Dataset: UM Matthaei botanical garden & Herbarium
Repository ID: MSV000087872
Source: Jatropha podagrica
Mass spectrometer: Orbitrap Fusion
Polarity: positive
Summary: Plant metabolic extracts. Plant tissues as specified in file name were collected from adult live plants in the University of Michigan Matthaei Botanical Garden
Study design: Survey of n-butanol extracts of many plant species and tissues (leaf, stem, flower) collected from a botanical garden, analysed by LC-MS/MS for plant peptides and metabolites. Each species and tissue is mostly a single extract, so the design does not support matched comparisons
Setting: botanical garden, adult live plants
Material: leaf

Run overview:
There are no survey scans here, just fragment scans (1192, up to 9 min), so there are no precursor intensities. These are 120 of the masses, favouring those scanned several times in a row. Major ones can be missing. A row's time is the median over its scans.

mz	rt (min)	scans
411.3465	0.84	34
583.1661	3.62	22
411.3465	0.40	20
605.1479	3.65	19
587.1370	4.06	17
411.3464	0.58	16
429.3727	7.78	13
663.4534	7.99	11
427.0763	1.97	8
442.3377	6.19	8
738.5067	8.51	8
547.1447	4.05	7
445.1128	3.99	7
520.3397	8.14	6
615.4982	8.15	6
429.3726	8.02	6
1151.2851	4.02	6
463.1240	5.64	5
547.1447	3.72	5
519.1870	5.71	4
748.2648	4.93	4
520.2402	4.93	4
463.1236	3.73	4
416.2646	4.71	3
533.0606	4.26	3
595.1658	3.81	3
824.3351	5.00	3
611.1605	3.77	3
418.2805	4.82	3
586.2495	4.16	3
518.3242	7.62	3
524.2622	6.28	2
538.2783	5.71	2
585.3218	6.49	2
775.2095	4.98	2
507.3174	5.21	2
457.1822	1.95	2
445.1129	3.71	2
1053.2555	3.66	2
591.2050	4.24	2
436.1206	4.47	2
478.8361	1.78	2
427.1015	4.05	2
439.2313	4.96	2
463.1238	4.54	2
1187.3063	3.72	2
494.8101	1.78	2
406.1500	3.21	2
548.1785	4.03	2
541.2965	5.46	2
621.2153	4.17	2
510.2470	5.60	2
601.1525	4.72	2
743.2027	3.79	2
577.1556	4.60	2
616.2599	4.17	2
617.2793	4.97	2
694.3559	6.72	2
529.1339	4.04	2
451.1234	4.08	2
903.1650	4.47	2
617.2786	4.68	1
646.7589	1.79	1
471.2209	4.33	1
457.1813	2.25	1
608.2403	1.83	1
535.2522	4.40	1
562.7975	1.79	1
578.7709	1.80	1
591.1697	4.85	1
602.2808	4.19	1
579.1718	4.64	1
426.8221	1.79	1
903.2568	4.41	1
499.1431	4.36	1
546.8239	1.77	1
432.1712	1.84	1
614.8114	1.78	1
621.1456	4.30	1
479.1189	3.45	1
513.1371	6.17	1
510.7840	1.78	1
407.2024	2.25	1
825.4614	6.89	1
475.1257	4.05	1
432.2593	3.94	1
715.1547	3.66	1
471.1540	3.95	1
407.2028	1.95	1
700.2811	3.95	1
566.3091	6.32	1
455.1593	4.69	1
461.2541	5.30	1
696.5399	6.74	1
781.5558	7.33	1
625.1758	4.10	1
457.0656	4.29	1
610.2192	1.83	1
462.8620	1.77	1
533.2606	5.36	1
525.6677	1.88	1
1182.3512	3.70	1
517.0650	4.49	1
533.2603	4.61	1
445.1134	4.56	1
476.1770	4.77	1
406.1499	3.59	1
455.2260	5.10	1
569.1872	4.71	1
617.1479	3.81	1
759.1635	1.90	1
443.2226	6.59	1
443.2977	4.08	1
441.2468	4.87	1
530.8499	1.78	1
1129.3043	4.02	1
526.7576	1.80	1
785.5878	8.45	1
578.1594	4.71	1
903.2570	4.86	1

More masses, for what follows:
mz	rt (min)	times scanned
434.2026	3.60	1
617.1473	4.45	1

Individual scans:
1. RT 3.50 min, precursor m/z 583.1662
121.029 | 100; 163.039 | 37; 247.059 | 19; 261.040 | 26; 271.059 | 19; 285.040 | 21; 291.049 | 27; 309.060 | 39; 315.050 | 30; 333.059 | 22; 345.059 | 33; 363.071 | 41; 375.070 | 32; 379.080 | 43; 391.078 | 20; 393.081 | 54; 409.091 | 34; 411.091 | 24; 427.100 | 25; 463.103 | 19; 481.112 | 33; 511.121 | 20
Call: C26H31O15+; most likely C26H30O15 as [M+H]+. No structure assigned. Estimated probability 0.99.
Chance of each structure for C26H30O15 [M+H]+:
O=C(CC(=O)c1c(O)c(C2OCC(O)C(O)C2O)c(O)c(C2OC(CO)C(O)C(O)C2O)c1O)c1ccc(O)cc1 (13%)
not listed (87%)
Annotated peaks:
463.103 C25H19O9+
375.070 C18H15O9+
363.071 C17H15O9+
315.050 C16H11O7+
309.060 C14H13O8+
285.040 C15H9O6+
261.040 C13H9O6+
163.039 C9H7O3+
121.029 C7H5O2+

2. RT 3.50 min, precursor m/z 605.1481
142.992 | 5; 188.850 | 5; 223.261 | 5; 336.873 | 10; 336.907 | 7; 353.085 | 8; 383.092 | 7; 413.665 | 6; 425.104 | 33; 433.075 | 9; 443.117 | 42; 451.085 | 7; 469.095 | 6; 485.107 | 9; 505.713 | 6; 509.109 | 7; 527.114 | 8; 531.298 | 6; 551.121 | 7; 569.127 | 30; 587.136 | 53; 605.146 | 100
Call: Comes out with scan 1, and the two masses fit one molecule, C26H30O15, as [M+H]+ there and [M+Na]+ here. So this ion is probably C26H30NaO15+.
Chance of each structure for C26H30O15 [M+Na]+:
O=C(CC(=O)c1c(O)c(C2OCC(O)C(O)C2O)c(O)c(C2OC(CO)C(O)C(O)C2O)c1O)c1ccc(O)cc1 (37%)
not listed (63%)
Annotated peaks:
605.146 C26H30NaO15+ precursor
587.136 C26H28NaO14+ loss of H2O
509.109 C26H21O11+
469.095 C18H22NaO13+
451.085 C18H20NaO12+
443.117 C17H24NaO12+
433.075 C18H18NaO11+
383.092 C24H15O5+
353.085 C14H18NaO9+

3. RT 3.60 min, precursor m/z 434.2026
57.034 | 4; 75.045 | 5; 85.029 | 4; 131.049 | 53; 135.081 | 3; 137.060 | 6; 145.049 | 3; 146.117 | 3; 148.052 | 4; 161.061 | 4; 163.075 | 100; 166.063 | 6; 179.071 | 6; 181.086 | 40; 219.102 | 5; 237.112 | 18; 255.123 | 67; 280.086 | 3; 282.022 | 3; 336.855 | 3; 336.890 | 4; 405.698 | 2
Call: Tentatively COc1cc(C=CCO)ccc1OC(CO)COC1OC(CO)C(O)C(O)C1O or a related isomer (C19H28O10, [M+NH4]+). Estimated probability 0.52.
Chance of each structure for C19H28O10 [M+NH4]+:
COc1cc(C=CCO)ccc1OC(CO)COC1OC(CO)C(O)C(O)C1O (28%)
COc1cc(C=CCOC(CO)COC2OC(CO)C(O)C(O)C2O)ccc1O (13%)
not listed (59%)
Annotated peaks:
255.123 C13H19O5+
237.112 C13H17O4+
219.102 C13H15O3+
181.086 C10H13O3+
179.071 C10H11O3+
163.075 C10H11O2+
137.060 C8H9O2+
131.049 C9H7O+
85.029 C4H5O2+
75.045 C3H7O2+
57.034 C3H5O+

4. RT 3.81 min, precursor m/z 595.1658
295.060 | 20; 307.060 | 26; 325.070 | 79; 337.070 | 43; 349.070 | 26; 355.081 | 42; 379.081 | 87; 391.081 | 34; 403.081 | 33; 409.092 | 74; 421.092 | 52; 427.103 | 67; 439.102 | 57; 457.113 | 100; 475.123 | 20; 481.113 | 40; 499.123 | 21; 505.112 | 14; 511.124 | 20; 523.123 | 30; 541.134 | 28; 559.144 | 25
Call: [M+H]+ of Vicenin 2 (C27H30O15); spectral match. O=c1cc(-c2ccc(O)cc2)oc2c(C3OC(CO)C(O)C(O)C3O)c(O)c(C3OC(CO)C(O)C(O)C3O)c(O)c12. (Phenylpropanoids and polyketides > Flavonoids).
Annotated peaks:
559.144 C27H27O13+ loss of 2 H2O
541.134 C27H25O12+ loss of 3 H2O
523.123 C27H23O11+
511.124 C26H23O11+
499.123 C25H23O11+
481.113 C25H21O10+
457.113 C23H21O10+
427.103 C22H19O9+
355.081 C19H15O7+
337.070 C19H13O6+
325.070 C18H13O6+
307.060 C18H11O5+
295.060 C17H11O5+

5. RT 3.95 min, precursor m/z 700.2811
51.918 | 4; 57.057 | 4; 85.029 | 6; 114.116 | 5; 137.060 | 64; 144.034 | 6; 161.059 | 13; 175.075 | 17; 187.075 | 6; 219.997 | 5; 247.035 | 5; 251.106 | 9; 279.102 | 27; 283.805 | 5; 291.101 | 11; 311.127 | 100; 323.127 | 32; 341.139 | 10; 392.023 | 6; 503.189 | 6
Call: Tentatively COc1cc(C2Oc3c(OC)cc(C=CCOC4OC(CO)C(O)C(O)C4O)cc3C2CO)ccc1OC1OC(CO)C(O)C(O)C1O or a related isomer (C32H42O16, [M+NH4]+). Estimated probability 0.53. Class: 2-arylbenzofuran flavonoids.
Annotated peaks:
341.139 C20H21O5+
311.127 C19H19O4+
291.101 C19H15O3+
279.102 C18H15O3+
251.106 C17H15O2+
187.075 C12H11O2+
175.075 C11H11O2+
161.059 C10H9O2+
137.060 C8H9O2+
85.029 C4H5O2+

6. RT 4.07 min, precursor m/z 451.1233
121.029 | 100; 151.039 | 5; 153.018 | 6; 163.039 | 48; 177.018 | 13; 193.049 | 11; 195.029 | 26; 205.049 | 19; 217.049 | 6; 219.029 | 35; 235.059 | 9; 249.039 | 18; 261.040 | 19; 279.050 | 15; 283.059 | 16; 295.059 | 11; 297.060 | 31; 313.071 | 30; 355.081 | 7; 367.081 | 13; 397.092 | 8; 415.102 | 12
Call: [M+H]+ of C21H22O11; best candidate, uncertain: 6C-glucosyl-2-hydroxynaringenin, O=C(CC(=O)c1c(O)cc(O)c(C2OC(CO)C(O)C(O)C2O)c1O)c1ccc(O)cc1. Estimated probability 0.56.
Chance of each structure for C21H22O11 [M+H]+:
6C-glucosyl-2-hydroxynaringenin, O=C(CC(=O)c1c(O)cc(O)c(C2OC(CO)C(O)C(O)C2O)c1O)c1ccc(O)cc1 (56%)
O=C1CC(O)(c2ccc(O)cc2)Oc2c1c(O)cc(O)c2C1OC(CO)C(O)C(O)C1O (5%)
not listed (39%)
Annotated peaks:
415.102 C21H19O9+ loss of 2 H2O
397.092 C21H17O8+ loss of 3 H2O
367.081 C20H15O7+
355.081 C19H15O7+
313.071 C17H13O6+
297.060 C13H13O8+
279.050 C13H11O7+
261.040 C13H9O6+
249.039 C12H9O6+
235.059 C12H11O5+
219.029 C11H7O5+
217.049 C12H9O4+
205.049 C11H9O4+
195.029 C9H7O5+
193.049 C10H9O4+
177.018 C9H5O4+
163.039 C9H7O3+
153.018 C7H5O4+
151.039 C8H7O3+
121.029 C7H5O2+

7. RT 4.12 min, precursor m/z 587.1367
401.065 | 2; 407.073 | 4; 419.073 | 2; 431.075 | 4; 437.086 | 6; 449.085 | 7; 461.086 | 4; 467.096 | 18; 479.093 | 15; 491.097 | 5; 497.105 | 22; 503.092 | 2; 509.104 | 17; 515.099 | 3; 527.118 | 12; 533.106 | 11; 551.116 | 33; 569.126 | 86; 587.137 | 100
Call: Tentative: Schaftoside (C26H28O14, [M+Na]+), O=c1cc(-c2ccc(O)cc2)oc2c(C3OCC(O)C(O)C3O)c(O)c(C3OC(CO)C(O)C(O)C3O)c(O)c12, or a close isomer. Alternative with the same formula: Isoschaftoside (O=c1cc(-c2ccc(O)cc2)oc2c(C3OC(CO)C(O)C(O)C3O)c(O)c(C3OCC(O)C(O)C3O)c(O)c12). Class: Phenylpropanoids and polyketides / Flavonoids.
Annotated peaks:
587.137 C26H28NaO14+ precursor
569.126 C26H26NaO13+ loss of H2O
527.118 C24H24NaO12+ loss of C2H4O2
497.105 C23H22NaO11+ loss of C3H6O3
467.096 C22H20NaO10+
449.085 C22H18NaO9+
419.073 C21H16NaO8+
407.073 C20H16NaO8+

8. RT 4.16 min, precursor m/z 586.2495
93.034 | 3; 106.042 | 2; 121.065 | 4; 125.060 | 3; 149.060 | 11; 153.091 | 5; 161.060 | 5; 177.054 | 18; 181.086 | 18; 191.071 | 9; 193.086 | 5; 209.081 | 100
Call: Tentatively Citrusin B, COc1cc(C(O)C(CO)Oc2c(OC)cc(C=CCO)cc2OC)ccc1OC1OC(CO)C(O)C(O)C1O or a related isomer (C27H36O13, [M+NH4]+). Estimated probability 0.52.
Chance of each structure for C27H36O13 [M+NH4]+:
Citrusin B, COc1cc(C(O)C(CO)Oc2c(OC)cc(C=CCO)cc2OC)ccc1OC1OC(CO)C(O)C(O)C1O (30%)
Guaiacylglycerol beta-sinapyl ether 7-O-glucoside, COc1cc(C(OC2OC(CO)C(O)C(O)C2O)C(CO)Oc2c(OC)cc(C=CCO)cc2OC)ccc1O (11%)
COc1cc(C(O)C(CO)Oc2c(OC)cc(C=CCOC3OC(CO)C(O)C(O)C3O)cc2OC)ccc1O (3%)
not listed (56%)
Annotated peaks:
209.081 C11H13O4+
193.086 C11H13O3+
191.071 C11H11O3+
181.086 C10H13O3+
177.054 C10H9O3+
161.060 C10H9O2+
153.091 C9H13O2+
149.060 C9H9O2+

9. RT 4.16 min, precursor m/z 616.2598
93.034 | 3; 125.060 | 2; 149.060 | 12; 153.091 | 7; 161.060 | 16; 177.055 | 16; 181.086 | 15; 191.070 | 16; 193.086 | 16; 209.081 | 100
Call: Tentatively COc1cc(C=CCO)cc(OC)c1OC(CO)C(O)c1cc(OC)c(OC2OC(CO)C(O)C(O)C2O)c(OC)c1 or a related isomer (C28H38O14, [M+NH4]+). Estimated probability 0.52. Class: Lignan glycosides.
Chance of each structure for C28H38O14 [M+NH4]+:
COc1cc(C=CCO)cc(OC)c1OC(CO)C(O)c1cc(OC)c(OC2OC(CO)C(O)C(O)C2O)c(OC)c1 (11%)
COc1cc(C(O)C(COC2OC(CO)C(O)C(O)C2O)Oc2c(OC)cc(C=CCO)cc2OC)cc(OC)c1O (9%)
COc1cc(C(O)C(CO)Oc2c(OC)cc(C=CCOC3OC(CO)C(O)C(O)C3O)cc2OC)cc(OC)c1O (4%)
COc1cc(C(O)C(COC2C(O)OC(CO)C(O)C2O)Oc2c(OC)cc(C=CCO)cc2OC)cc(OC)c1O (3%)
not listed (73%)
Annotated peaks:
209.081 C11H13O4+
193.086 C11H13O3+
191.070 C11H11O3+
181.086 C10H13O3+
177.055 C10H9O3+
161.060 C10H9O2+
153.091 C9H13O2+
149.060 C9H9O2+

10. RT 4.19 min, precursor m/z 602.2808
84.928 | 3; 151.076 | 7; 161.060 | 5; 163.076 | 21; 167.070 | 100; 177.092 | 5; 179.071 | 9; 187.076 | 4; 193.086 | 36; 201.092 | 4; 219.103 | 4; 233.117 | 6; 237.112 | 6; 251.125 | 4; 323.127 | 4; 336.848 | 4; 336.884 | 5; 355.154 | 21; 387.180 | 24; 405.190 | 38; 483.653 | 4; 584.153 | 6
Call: Tentatively COc1cc(CC(CO)C(COC2OC(CO)C(O)C(O)C2O)Cc2cc(OC)c(O)c(OC)c2)cc(OC)c1O or a related isomer (C28H40O13, [M+NH4]+). Estimated probability 0.51. Class: Lignan glycosides.
Chance of each structure for C28H40O13 [M+NH4]+:
COc1cc(CC(CO)C(COC2OC(CO)C(O)C(O)C2O)Cc2cc(OC)c(O)c(OC)c2)cc(OC)c1O (23%)
COCC(Cc1cc(OC)c(O)c(OC)c1)C(COC1OC(CO)C(O)C(O)C1O)Cc1cc(O)c(O)c(OC)c1 (4%)
COc1cc(CC(CO)C(CO)Cc2cc(OC)c(OC3OC(CO)C(O)C(O)C3O)c(OC)c2)cc(OC)c1O (3%)
not listed (70%)
Annotated peaks:
405.190 C22H29O7+
237.112 C13H17O4+
233.117 C14H17O3+
193.086 C11H13O3+
187.076 C12H11O2+
179.071 C10H11O3+
177.092 C11H13O2+
167.070 C9H11O3+
163.076 C10H11O2+
161.060 C10H9O2+
151.076 C9H11O2+

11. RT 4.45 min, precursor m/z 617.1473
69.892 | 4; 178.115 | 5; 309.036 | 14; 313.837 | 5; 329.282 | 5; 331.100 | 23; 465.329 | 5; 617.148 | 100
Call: Tentatively Kaempferol-7-O-neohesperidoside, CC1OC(OC2C(Oc3cc(O)c4c(=O)c(O)c(-c5ccc(O)cc5)oc4c3)OC(CO)C(O)C2O)C(O)C(O)C1O or a related isomer (C27H30O15, [M+Na]+).

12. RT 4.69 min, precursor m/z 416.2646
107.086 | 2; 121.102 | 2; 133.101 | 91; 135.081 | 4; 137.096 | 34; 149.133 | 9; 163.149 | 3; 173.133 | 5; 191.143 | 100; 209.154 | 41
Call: C21H38NO7+; most likely C21H34O7 as [M+NH4]+. No structure assigned. Estimated probability 0.74.
Annotated peaks:
209.154 C13H21O2+
191.143 C13H19O+
173.133 C13H17+
149.133 C11H17+
137.096 C9H13O+
135.081 C9H11O+
133.101 C10H13+

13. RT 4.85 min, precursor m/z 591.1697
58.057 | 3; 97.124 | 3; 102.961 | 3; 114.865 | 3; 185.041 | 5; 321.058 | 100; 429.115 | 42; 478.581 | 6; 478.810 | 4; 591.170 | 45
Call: Tentatively O=C(OCc1ccccc1)c1c(OC2OC(CO)C(O)C(O)C2O)cccc1OC1OC(CO)C(O)C(O)C1O or a related isomer (C26H32O14, [M+Na]+). Estimated probability 0.52.
Chance of each structure for C26H32O14 [M+Na]+:
O=C(OCc1ccccc1)c1c(OC2OC(CO)C(O)C(O)C2O)cccc1OC1OC(CO)C(O)C(O)C1O (21%)
O=C(OCc1ccccc1)c1cccc(OC2OC(CO)C(O)C(O)C2O)c1OC1OC(CO)C(O)C(O)C1O (3%)
not listed (76%)
Annotated peaks:
591.170 C26H32NaO14+ precursor
429.115 C20H22NaO9+
321.058 C13H14NaO8+

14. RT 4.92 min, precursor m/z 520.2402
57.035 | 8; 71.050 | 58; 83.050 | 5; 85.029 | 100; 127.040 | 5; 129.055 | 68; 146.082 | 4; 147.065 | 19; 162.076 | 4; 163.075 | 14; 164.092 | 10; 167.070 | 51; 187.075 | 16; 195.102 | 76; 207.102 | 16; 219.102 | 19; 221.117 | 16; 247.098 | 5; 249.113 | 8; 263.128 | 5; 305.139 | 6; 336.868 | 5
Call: C23H38NO12+; most likely C23H34O12 as [M+NH4]+. No structure assigned. Estimated probability 0.97. Class: Organooxygen compounds.
Chance of each structure for C23H34O12 [M+NH4]+:
CC=Cc1cc(OC)c(OC2OC(COC3OC(C)C(O)C(O)C3O)C(O)C(O)C2O)c(OC)c1 (26%)
not listed (74%)
Annotated peaks:
263.128 C15H19O4+
249.113 C14H17O4+
247.098 C14H15O4+
221.117 C13H17O3+
219.102 C13H15O3+
207.102 C12H15O3+
195.102 C11H15O3+
187.075 C12H11O2+
167.070 C9H11O3+
164.092 C6H14NO4+
163.075 C10H11O2+
147.065 C6H11O4+
129.055 C6H9O3+
127.040 C6H7O3+
85.029 C4H5O2+
83.050 C5H7O+
71.050 C4H7O+
57.035 C3H5O+

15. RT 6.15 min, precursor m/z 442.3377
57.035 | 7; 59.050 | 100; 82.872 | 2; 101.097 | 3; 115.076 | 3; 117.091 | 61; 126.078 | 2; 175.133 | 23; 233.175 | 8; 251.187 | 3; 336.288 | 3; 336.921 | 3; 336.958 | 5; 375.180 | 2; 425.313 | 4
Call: Likely PPG (7), CC(O)COC(C)COC(C)COC(C)COC(C)COC(C)COC(C)CO (C21H44O8, [M+NH4]+). Estimated probability 0.86. Class: Organooxygen compounds.
Chance of each structure for C21H44O8 [M+NH4]+:
PPG (7), CC(O)COC(C)COC(C)COC(C)COC(C)COC(C)COC(C)CO (86%)
CC(O)COCC(C)OCC(C)OCC(C)OCC(C)OCC(C)OCC(C)O (3%)
not listed (11%)
Annotated peaks:
233.175 C12H25O4+
175.133 C9H19O3+
117.091 C6H13O2+
59.050 C3H7O+
57.035 C3H5O+

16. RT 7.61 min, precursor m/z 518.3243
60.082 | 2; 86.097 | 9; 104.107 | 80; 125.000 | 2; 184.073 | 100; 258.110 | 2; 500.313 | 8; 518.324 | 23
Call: lysophosphatidylcholine; LPC 18:3; C26H48NO7P; [M+H]+.
Annotated peaks:
518.324 C26H49NO7P+ precursor
500.313 C26H47NO6P+ loss of H2O
184.073 C5H15NO4P+
104.107 C5H14NO+
86.097 C5H12N+

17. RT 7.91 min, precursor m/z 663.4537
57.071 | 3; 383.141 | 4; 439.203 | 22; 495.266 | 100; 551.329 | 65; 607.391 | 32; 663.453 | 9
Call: Putatively Tris(2,4-di-tert-butylphenyl)phosphate (C42H63O4P, [M+H]+): CC(C)(C)c1ccc(OP(=O)(Oc2ccc(C(C)(C)C)cc2C(C)(C)C)Oc2ccc(C(C)(C)C)cc2C(C)(C)C)c(C(C)(C)C)c1. Belongs to Organic phosphoric acids and derivatives.
Annotated peaks:
663.453 C42H64O4P+ precursor
607.391 C38H56O4P+ loss of C4H8
551.329 C34H48O4P+
495.266 C30H40O4P+
439.203 C26H32O4P+
383.141 C22H24O4P+

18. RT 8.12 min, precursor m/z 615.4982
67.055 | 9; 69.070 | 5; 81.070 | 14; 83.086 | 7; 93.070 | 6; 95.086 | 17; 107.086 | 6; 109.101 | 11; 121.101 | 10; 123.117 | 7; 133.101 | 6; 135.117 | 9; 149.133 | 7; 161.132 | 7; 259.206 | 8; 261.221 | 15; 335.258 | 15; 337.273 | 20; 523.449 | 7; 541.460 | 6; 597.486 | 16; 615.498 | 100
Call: C39H67O5+; most likely C39H66O5 as [M+H]+. No structure assigned. Estimated probability 0.96. Class: Glycerolipids.
Annotated peaks:
615.498 C39H67O5+ precursor
337.273 C21H37O3+
335.258 C21H35O3+
261.221 C18H29O+
259.206 C18H27O+
161.132 C12H17+
149.133 C11H17+
135.117 C10H15+
133.101 C10H13+
123.117 C9H15+
121.101 C9H13+
109.101 C8H13+
107.086 C8H11+
95.086 C7H11+
93.070 C7H9+
83.086 C6H11+
81.070 C6H9+
69.070 C5H9+
67.055 C5H7+

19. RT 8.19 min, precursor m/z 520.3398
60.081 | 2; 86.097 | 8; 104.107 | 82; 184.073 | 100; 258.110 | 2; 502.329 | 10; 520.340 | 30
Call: lysophosphatidylcholine; LPC 18:2; C26H50NO7P; [M+H]+.
Annotated peaks:
520.340 C26H51NO7P+ precursor
502.329 C26H49NO6P+ loss of H2O
184.073 C5H15NO4P+
104.107 C5H14NO+
86.097 C5H12N+

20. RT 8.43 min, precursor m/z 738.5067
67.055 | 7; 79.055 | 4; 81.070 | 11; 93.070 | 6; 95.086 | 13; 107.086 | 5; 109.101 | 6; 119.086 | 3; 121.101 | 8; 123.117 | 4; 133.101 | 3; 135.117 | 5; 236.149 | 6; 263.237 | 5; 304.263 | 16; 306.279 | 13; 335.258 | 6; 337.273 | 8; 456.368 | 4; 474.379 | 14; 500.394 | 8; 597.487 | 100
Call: Fragments are those of a phosphatidylethanolamine. Mass fits PE 36:5, C41H72NO8P, as [M+H]+.
Annotated peaks:
597.487 C39H65O4+
456.368 C26H50NO5+
337.273 C21H37O3+
335.258 C21H35O3+
306.279 C20H36NO+
304.263 C20H34NO+
263.237 C18H31O+
236.149 C10H22NO5+
135.117 C10H15+
121.101 C9H13+
109.101 C8H13+
107.086 C8H11+
95.086 C7H11+
93.070 C7H9+
81.070 C6H9+
67.055 C5H7+

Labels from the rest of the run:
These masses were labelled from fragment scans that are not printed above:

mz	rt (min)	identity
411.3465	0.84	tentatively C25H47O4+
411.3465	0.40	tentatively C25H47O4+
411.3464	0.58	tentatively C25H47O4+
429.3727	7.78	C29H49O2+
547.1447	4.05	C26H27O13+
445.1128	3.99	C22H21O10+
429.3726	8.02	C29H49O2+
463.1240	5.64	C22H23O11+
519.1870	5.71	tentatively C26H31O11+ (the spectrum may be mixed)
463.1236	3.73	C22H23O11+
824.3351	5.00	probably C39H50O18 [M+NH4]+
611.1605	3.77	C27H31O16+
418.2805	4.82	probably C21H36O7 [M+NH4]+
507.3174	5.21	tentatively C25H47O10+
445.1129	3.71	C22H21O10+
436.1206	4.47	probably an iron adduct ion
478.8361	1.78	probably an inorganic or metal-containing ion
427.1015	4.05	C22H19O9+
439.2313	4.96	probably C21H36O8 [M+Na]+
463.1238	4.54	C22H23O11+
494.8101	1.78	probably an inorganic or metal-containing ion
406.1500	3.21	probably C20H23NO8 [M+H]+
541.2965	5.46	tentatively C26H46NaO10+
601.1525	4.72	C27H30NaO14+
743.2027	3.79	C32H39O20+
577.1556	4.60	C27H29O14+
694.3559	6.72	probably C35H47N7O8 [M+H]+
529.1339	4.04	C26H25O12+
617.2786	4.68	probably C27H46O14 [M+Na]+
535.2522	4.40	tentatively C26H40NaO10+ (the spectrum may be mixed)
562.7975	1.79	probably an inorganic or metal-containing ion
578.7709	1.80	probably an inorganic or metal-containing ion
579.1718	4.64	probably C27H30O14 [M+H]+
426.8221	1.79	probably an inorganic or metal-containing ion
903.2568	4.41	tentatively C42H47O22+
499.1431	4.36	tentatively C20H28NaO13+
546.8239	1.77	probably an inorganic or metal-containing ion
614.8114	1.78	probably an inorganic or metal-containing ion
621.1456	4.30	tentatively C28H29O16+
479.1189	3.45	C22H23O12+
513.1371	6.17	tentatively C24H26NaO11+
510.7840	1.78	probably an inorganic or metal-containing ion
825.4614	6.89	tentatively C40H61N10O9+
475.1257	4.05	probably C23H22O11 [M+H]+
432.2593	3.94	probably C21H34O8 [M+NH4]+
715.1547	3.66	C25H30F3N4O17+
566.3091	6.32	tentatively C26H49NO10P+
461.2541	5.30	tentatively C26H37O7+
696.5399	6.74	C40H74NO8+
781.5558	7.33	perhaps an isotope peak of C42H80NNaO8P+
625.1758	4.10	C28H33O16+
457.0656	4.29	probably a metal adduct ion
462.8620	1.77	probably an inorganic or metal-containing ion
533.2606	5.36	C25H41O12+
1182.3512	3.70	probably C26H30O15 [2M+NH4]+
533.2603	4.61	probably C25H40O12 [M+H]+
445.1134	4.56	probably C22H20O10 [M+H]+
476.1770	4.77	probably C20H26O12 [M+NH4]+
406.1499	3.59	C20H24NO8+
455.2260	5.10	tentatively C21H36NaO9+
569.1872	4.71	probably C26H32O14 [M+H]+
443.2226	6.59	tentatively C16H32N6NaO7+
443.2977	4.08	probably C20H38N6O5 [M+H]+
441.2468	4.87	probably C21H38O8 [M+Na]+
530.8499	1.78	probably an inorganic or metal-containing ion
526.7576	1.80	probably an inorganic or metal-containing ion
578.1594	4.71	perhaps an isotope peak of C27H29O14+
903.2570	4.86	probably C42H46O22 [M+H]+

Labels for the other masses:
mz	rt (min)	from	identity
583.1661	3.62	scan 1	probably C26H30O15 [M+H]+
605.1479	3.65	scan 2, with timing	probably [M+Na]+ of the molecule that gives 583.1661 (C26H30O15)
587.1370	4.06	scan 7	tentatively Schaftoside or an isomer, C26H28O14 [M+Na]+
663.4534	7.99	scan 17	putatively Tris(2,4-di-tert-butylphenyl)phosphate, C42H63O4P [M+H]+, usually a lab contaminant
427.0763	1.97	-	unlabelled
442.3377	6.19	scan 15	likely PPG (7), C21H44O8 [M+NH4]+, usually a lab contaminant
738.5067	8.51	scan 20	PE 36:5, C41H72NO8P [M+H]+
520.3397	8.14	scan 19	LPC 18:2, C26H50NO7P [M+H]+
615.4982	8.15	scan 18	probably C39H66O5 [M+H]+
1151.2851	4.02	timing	probably [2M+Na]+ of the molecule that gives 587.1370 (tentatively Schaftoside or an isomer)
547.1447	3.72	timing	probably [M+H-2H2O]+ of the molecule that gives 1182.3512 (C26H30O15)
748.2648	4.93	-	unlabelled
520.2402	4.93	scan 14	probably C23H34O12 [M+NH4]+
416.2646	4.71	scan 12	probably C21H34O7 [M+NH4]+
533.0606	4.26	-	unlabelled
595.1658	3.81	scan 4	putatively Vicenin 2, C27H30O15 [M+H]+
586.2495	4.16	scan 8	tentatively Citrusin B or an isomer, C27H36O13 [M+NH4]+
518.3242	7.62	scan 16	LPC 18:3, C26H48NO7P [M+H]+
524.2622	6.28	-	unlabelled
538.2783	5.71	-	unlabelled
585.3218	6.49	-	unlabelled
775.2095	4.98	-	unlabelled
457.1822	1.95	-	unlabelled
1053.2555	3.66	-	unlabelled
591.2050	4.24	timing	probably [M+Na]+ of the molecule that gives 586.2495 (tentatively Citrusin B or an isomer)
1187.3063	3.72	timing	probably [2M+Na]+ of the molecule that gives 1182.3512 (C26H30O15)
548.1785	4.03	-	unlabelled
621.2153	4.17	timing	probably [M+Na]+ of the molecule that gives 616.2599 (C28H38O14)
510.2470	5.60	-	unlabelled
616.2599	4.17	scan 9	tentatively COc1cc(C=CCO)cc(OC)c1OC(CO)C(O)c1cc(OC)c(OC2OC(CO)C(O)C(O)C2O)c(OC)c1 or an isomer, C28H38O14 [M+NH4]+
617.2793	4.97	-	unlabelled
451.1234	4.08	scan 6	tentatively 6C-glucosyl-2-hydroxynaringenin, C21H22O11 [M+H]+
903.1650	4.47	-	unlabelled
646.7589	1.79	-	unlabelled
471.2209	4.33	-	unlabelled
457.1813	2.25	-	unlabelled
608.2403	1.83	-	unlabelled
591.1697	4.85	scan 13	tentatively O=C(OCc1ccccc1)c1c(OC2OC(CO)C(O)C(O)C2O)cccc1OC1OC(CO)C(O)C(O)C1O or an isomer, C26H32O14 [M+Na]+
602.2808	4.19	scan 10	tentatively COc1cc(CC(CO)C(COC2OC(CO)C(O)C(O)C2O)Cc2cc(OC)c(O)c(OC)c2)cc(OC)c1O or an isomer, C28H40O13 [M+NH4]+
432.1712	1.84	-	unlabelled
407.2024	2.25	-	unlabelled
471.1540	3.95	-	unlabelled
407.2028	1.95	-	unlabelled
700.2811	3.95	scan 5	tentatively COc1cc(C2Oc3c(OC)cc(C=CCOC4OC(CO)C(O)C(O)C4O)cc3C2CO)ccc1OC1OC(CO)C(O)C(O)C1O or an isomer, C32H42O16 [M+NH4]+
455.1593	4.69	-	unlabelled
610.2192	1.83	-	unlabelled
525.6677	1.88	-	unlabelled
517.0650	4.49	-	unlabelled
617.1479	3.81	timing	probably [M+Na]+ of the molecule that gives 595.1658 (putatively Vicenin 2)
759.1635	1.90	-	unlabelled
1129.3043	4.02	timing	probably [2M+H]+ of the molecule that gives 587.1370 (tentatively Schaftoside or an isomer)
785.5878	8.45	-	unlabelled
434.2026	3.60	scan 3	tentatively COc1cc(C=CCO)ccc1OC(CO)COC1OC(CO)C(O)C(O)C1O or an isomer, C19H28O10 [M+NH4]+
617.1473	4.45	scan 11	tentatively Kaempferol-7-O-neohesperidoside or an isomer, C27H30O15 [M+Na]+

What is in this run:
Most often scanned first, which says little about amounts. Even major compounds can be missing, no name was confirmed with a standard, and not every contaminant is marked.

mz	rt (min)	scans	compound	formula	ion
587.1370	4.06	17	tentatively Schaftoside or an isomer	C26H28O14	[M+Na]+
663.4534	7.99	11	putatively Tris(2,4-di-tert-butylphenyl)phosphate, usually a lab contaminant	C42H63O4P	[M+H]+
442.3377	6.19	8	likely PPG (7), usually a lab contaminant	C21H44O8	[M+NH4]+
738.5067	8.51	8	PE 36:5	C41H72NO8P	[M+H]+
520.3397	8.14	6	LPC 18:2	C26H50NO7P	[M+H]+
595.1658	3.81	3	putatively Vicenin 2	C27H30O15	[M+H]+
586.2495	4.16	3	tentatively Citrusin B or an isomer	C27H36O13	[M+NH4]+
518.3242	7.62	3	LPC 18:3	C26H48NO7P	[M+H]+
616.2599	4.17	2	tentatively COc1cc(C=CCO)cc(OC)c1OC(CO)C(O)c1cc(OC)c(OC2OC(CO)C(O)C(O)C2O)c(OC)c1 or an isomer	C28H38O14	[M+NH4]+
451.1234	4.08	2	tentatively 6C-glucosyl-2-hydroxynaringenin	C21H22O11	[M+H]+
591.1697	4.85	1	tentatively O=C(OCc1ccccc1)c1c(OC2OC(CO)C(O)C(O)C2O)cccc1OC1OC(CO)C(O)C(O)C1O or an isomer	C26H32O14	[M+Na]+
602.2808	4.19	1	tentatively COc1cc(CC(CO)C(COC2OC(CO)C(O)C(O)C2O)Cc2cc(OC)c(O)c(OC)c2)cc(OC)c1O or an isomer	C28H40O13	[M+NH4]+
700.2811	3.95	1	tentatively COc1cc(C2Oc3c(OC)cc(C=CCOC4OC(CO)C(O)C(O)C4O)cc3C2CO)ccc1OC1OC(CO)C(O)C(O)C1O or an isomer	C32H42O16	[M+NH4]+
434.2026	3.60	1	tentatively COc1cc(C=CCO)ccc1OC(CO)COC1OC(CO)C(O)C(O)C1O or an isomer	C19H28O10	[M+NH4]+
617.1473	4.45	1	tentatively Kaempferol-7-O-neohesperidoside or an isomer	C27H30O15	[M+Na]+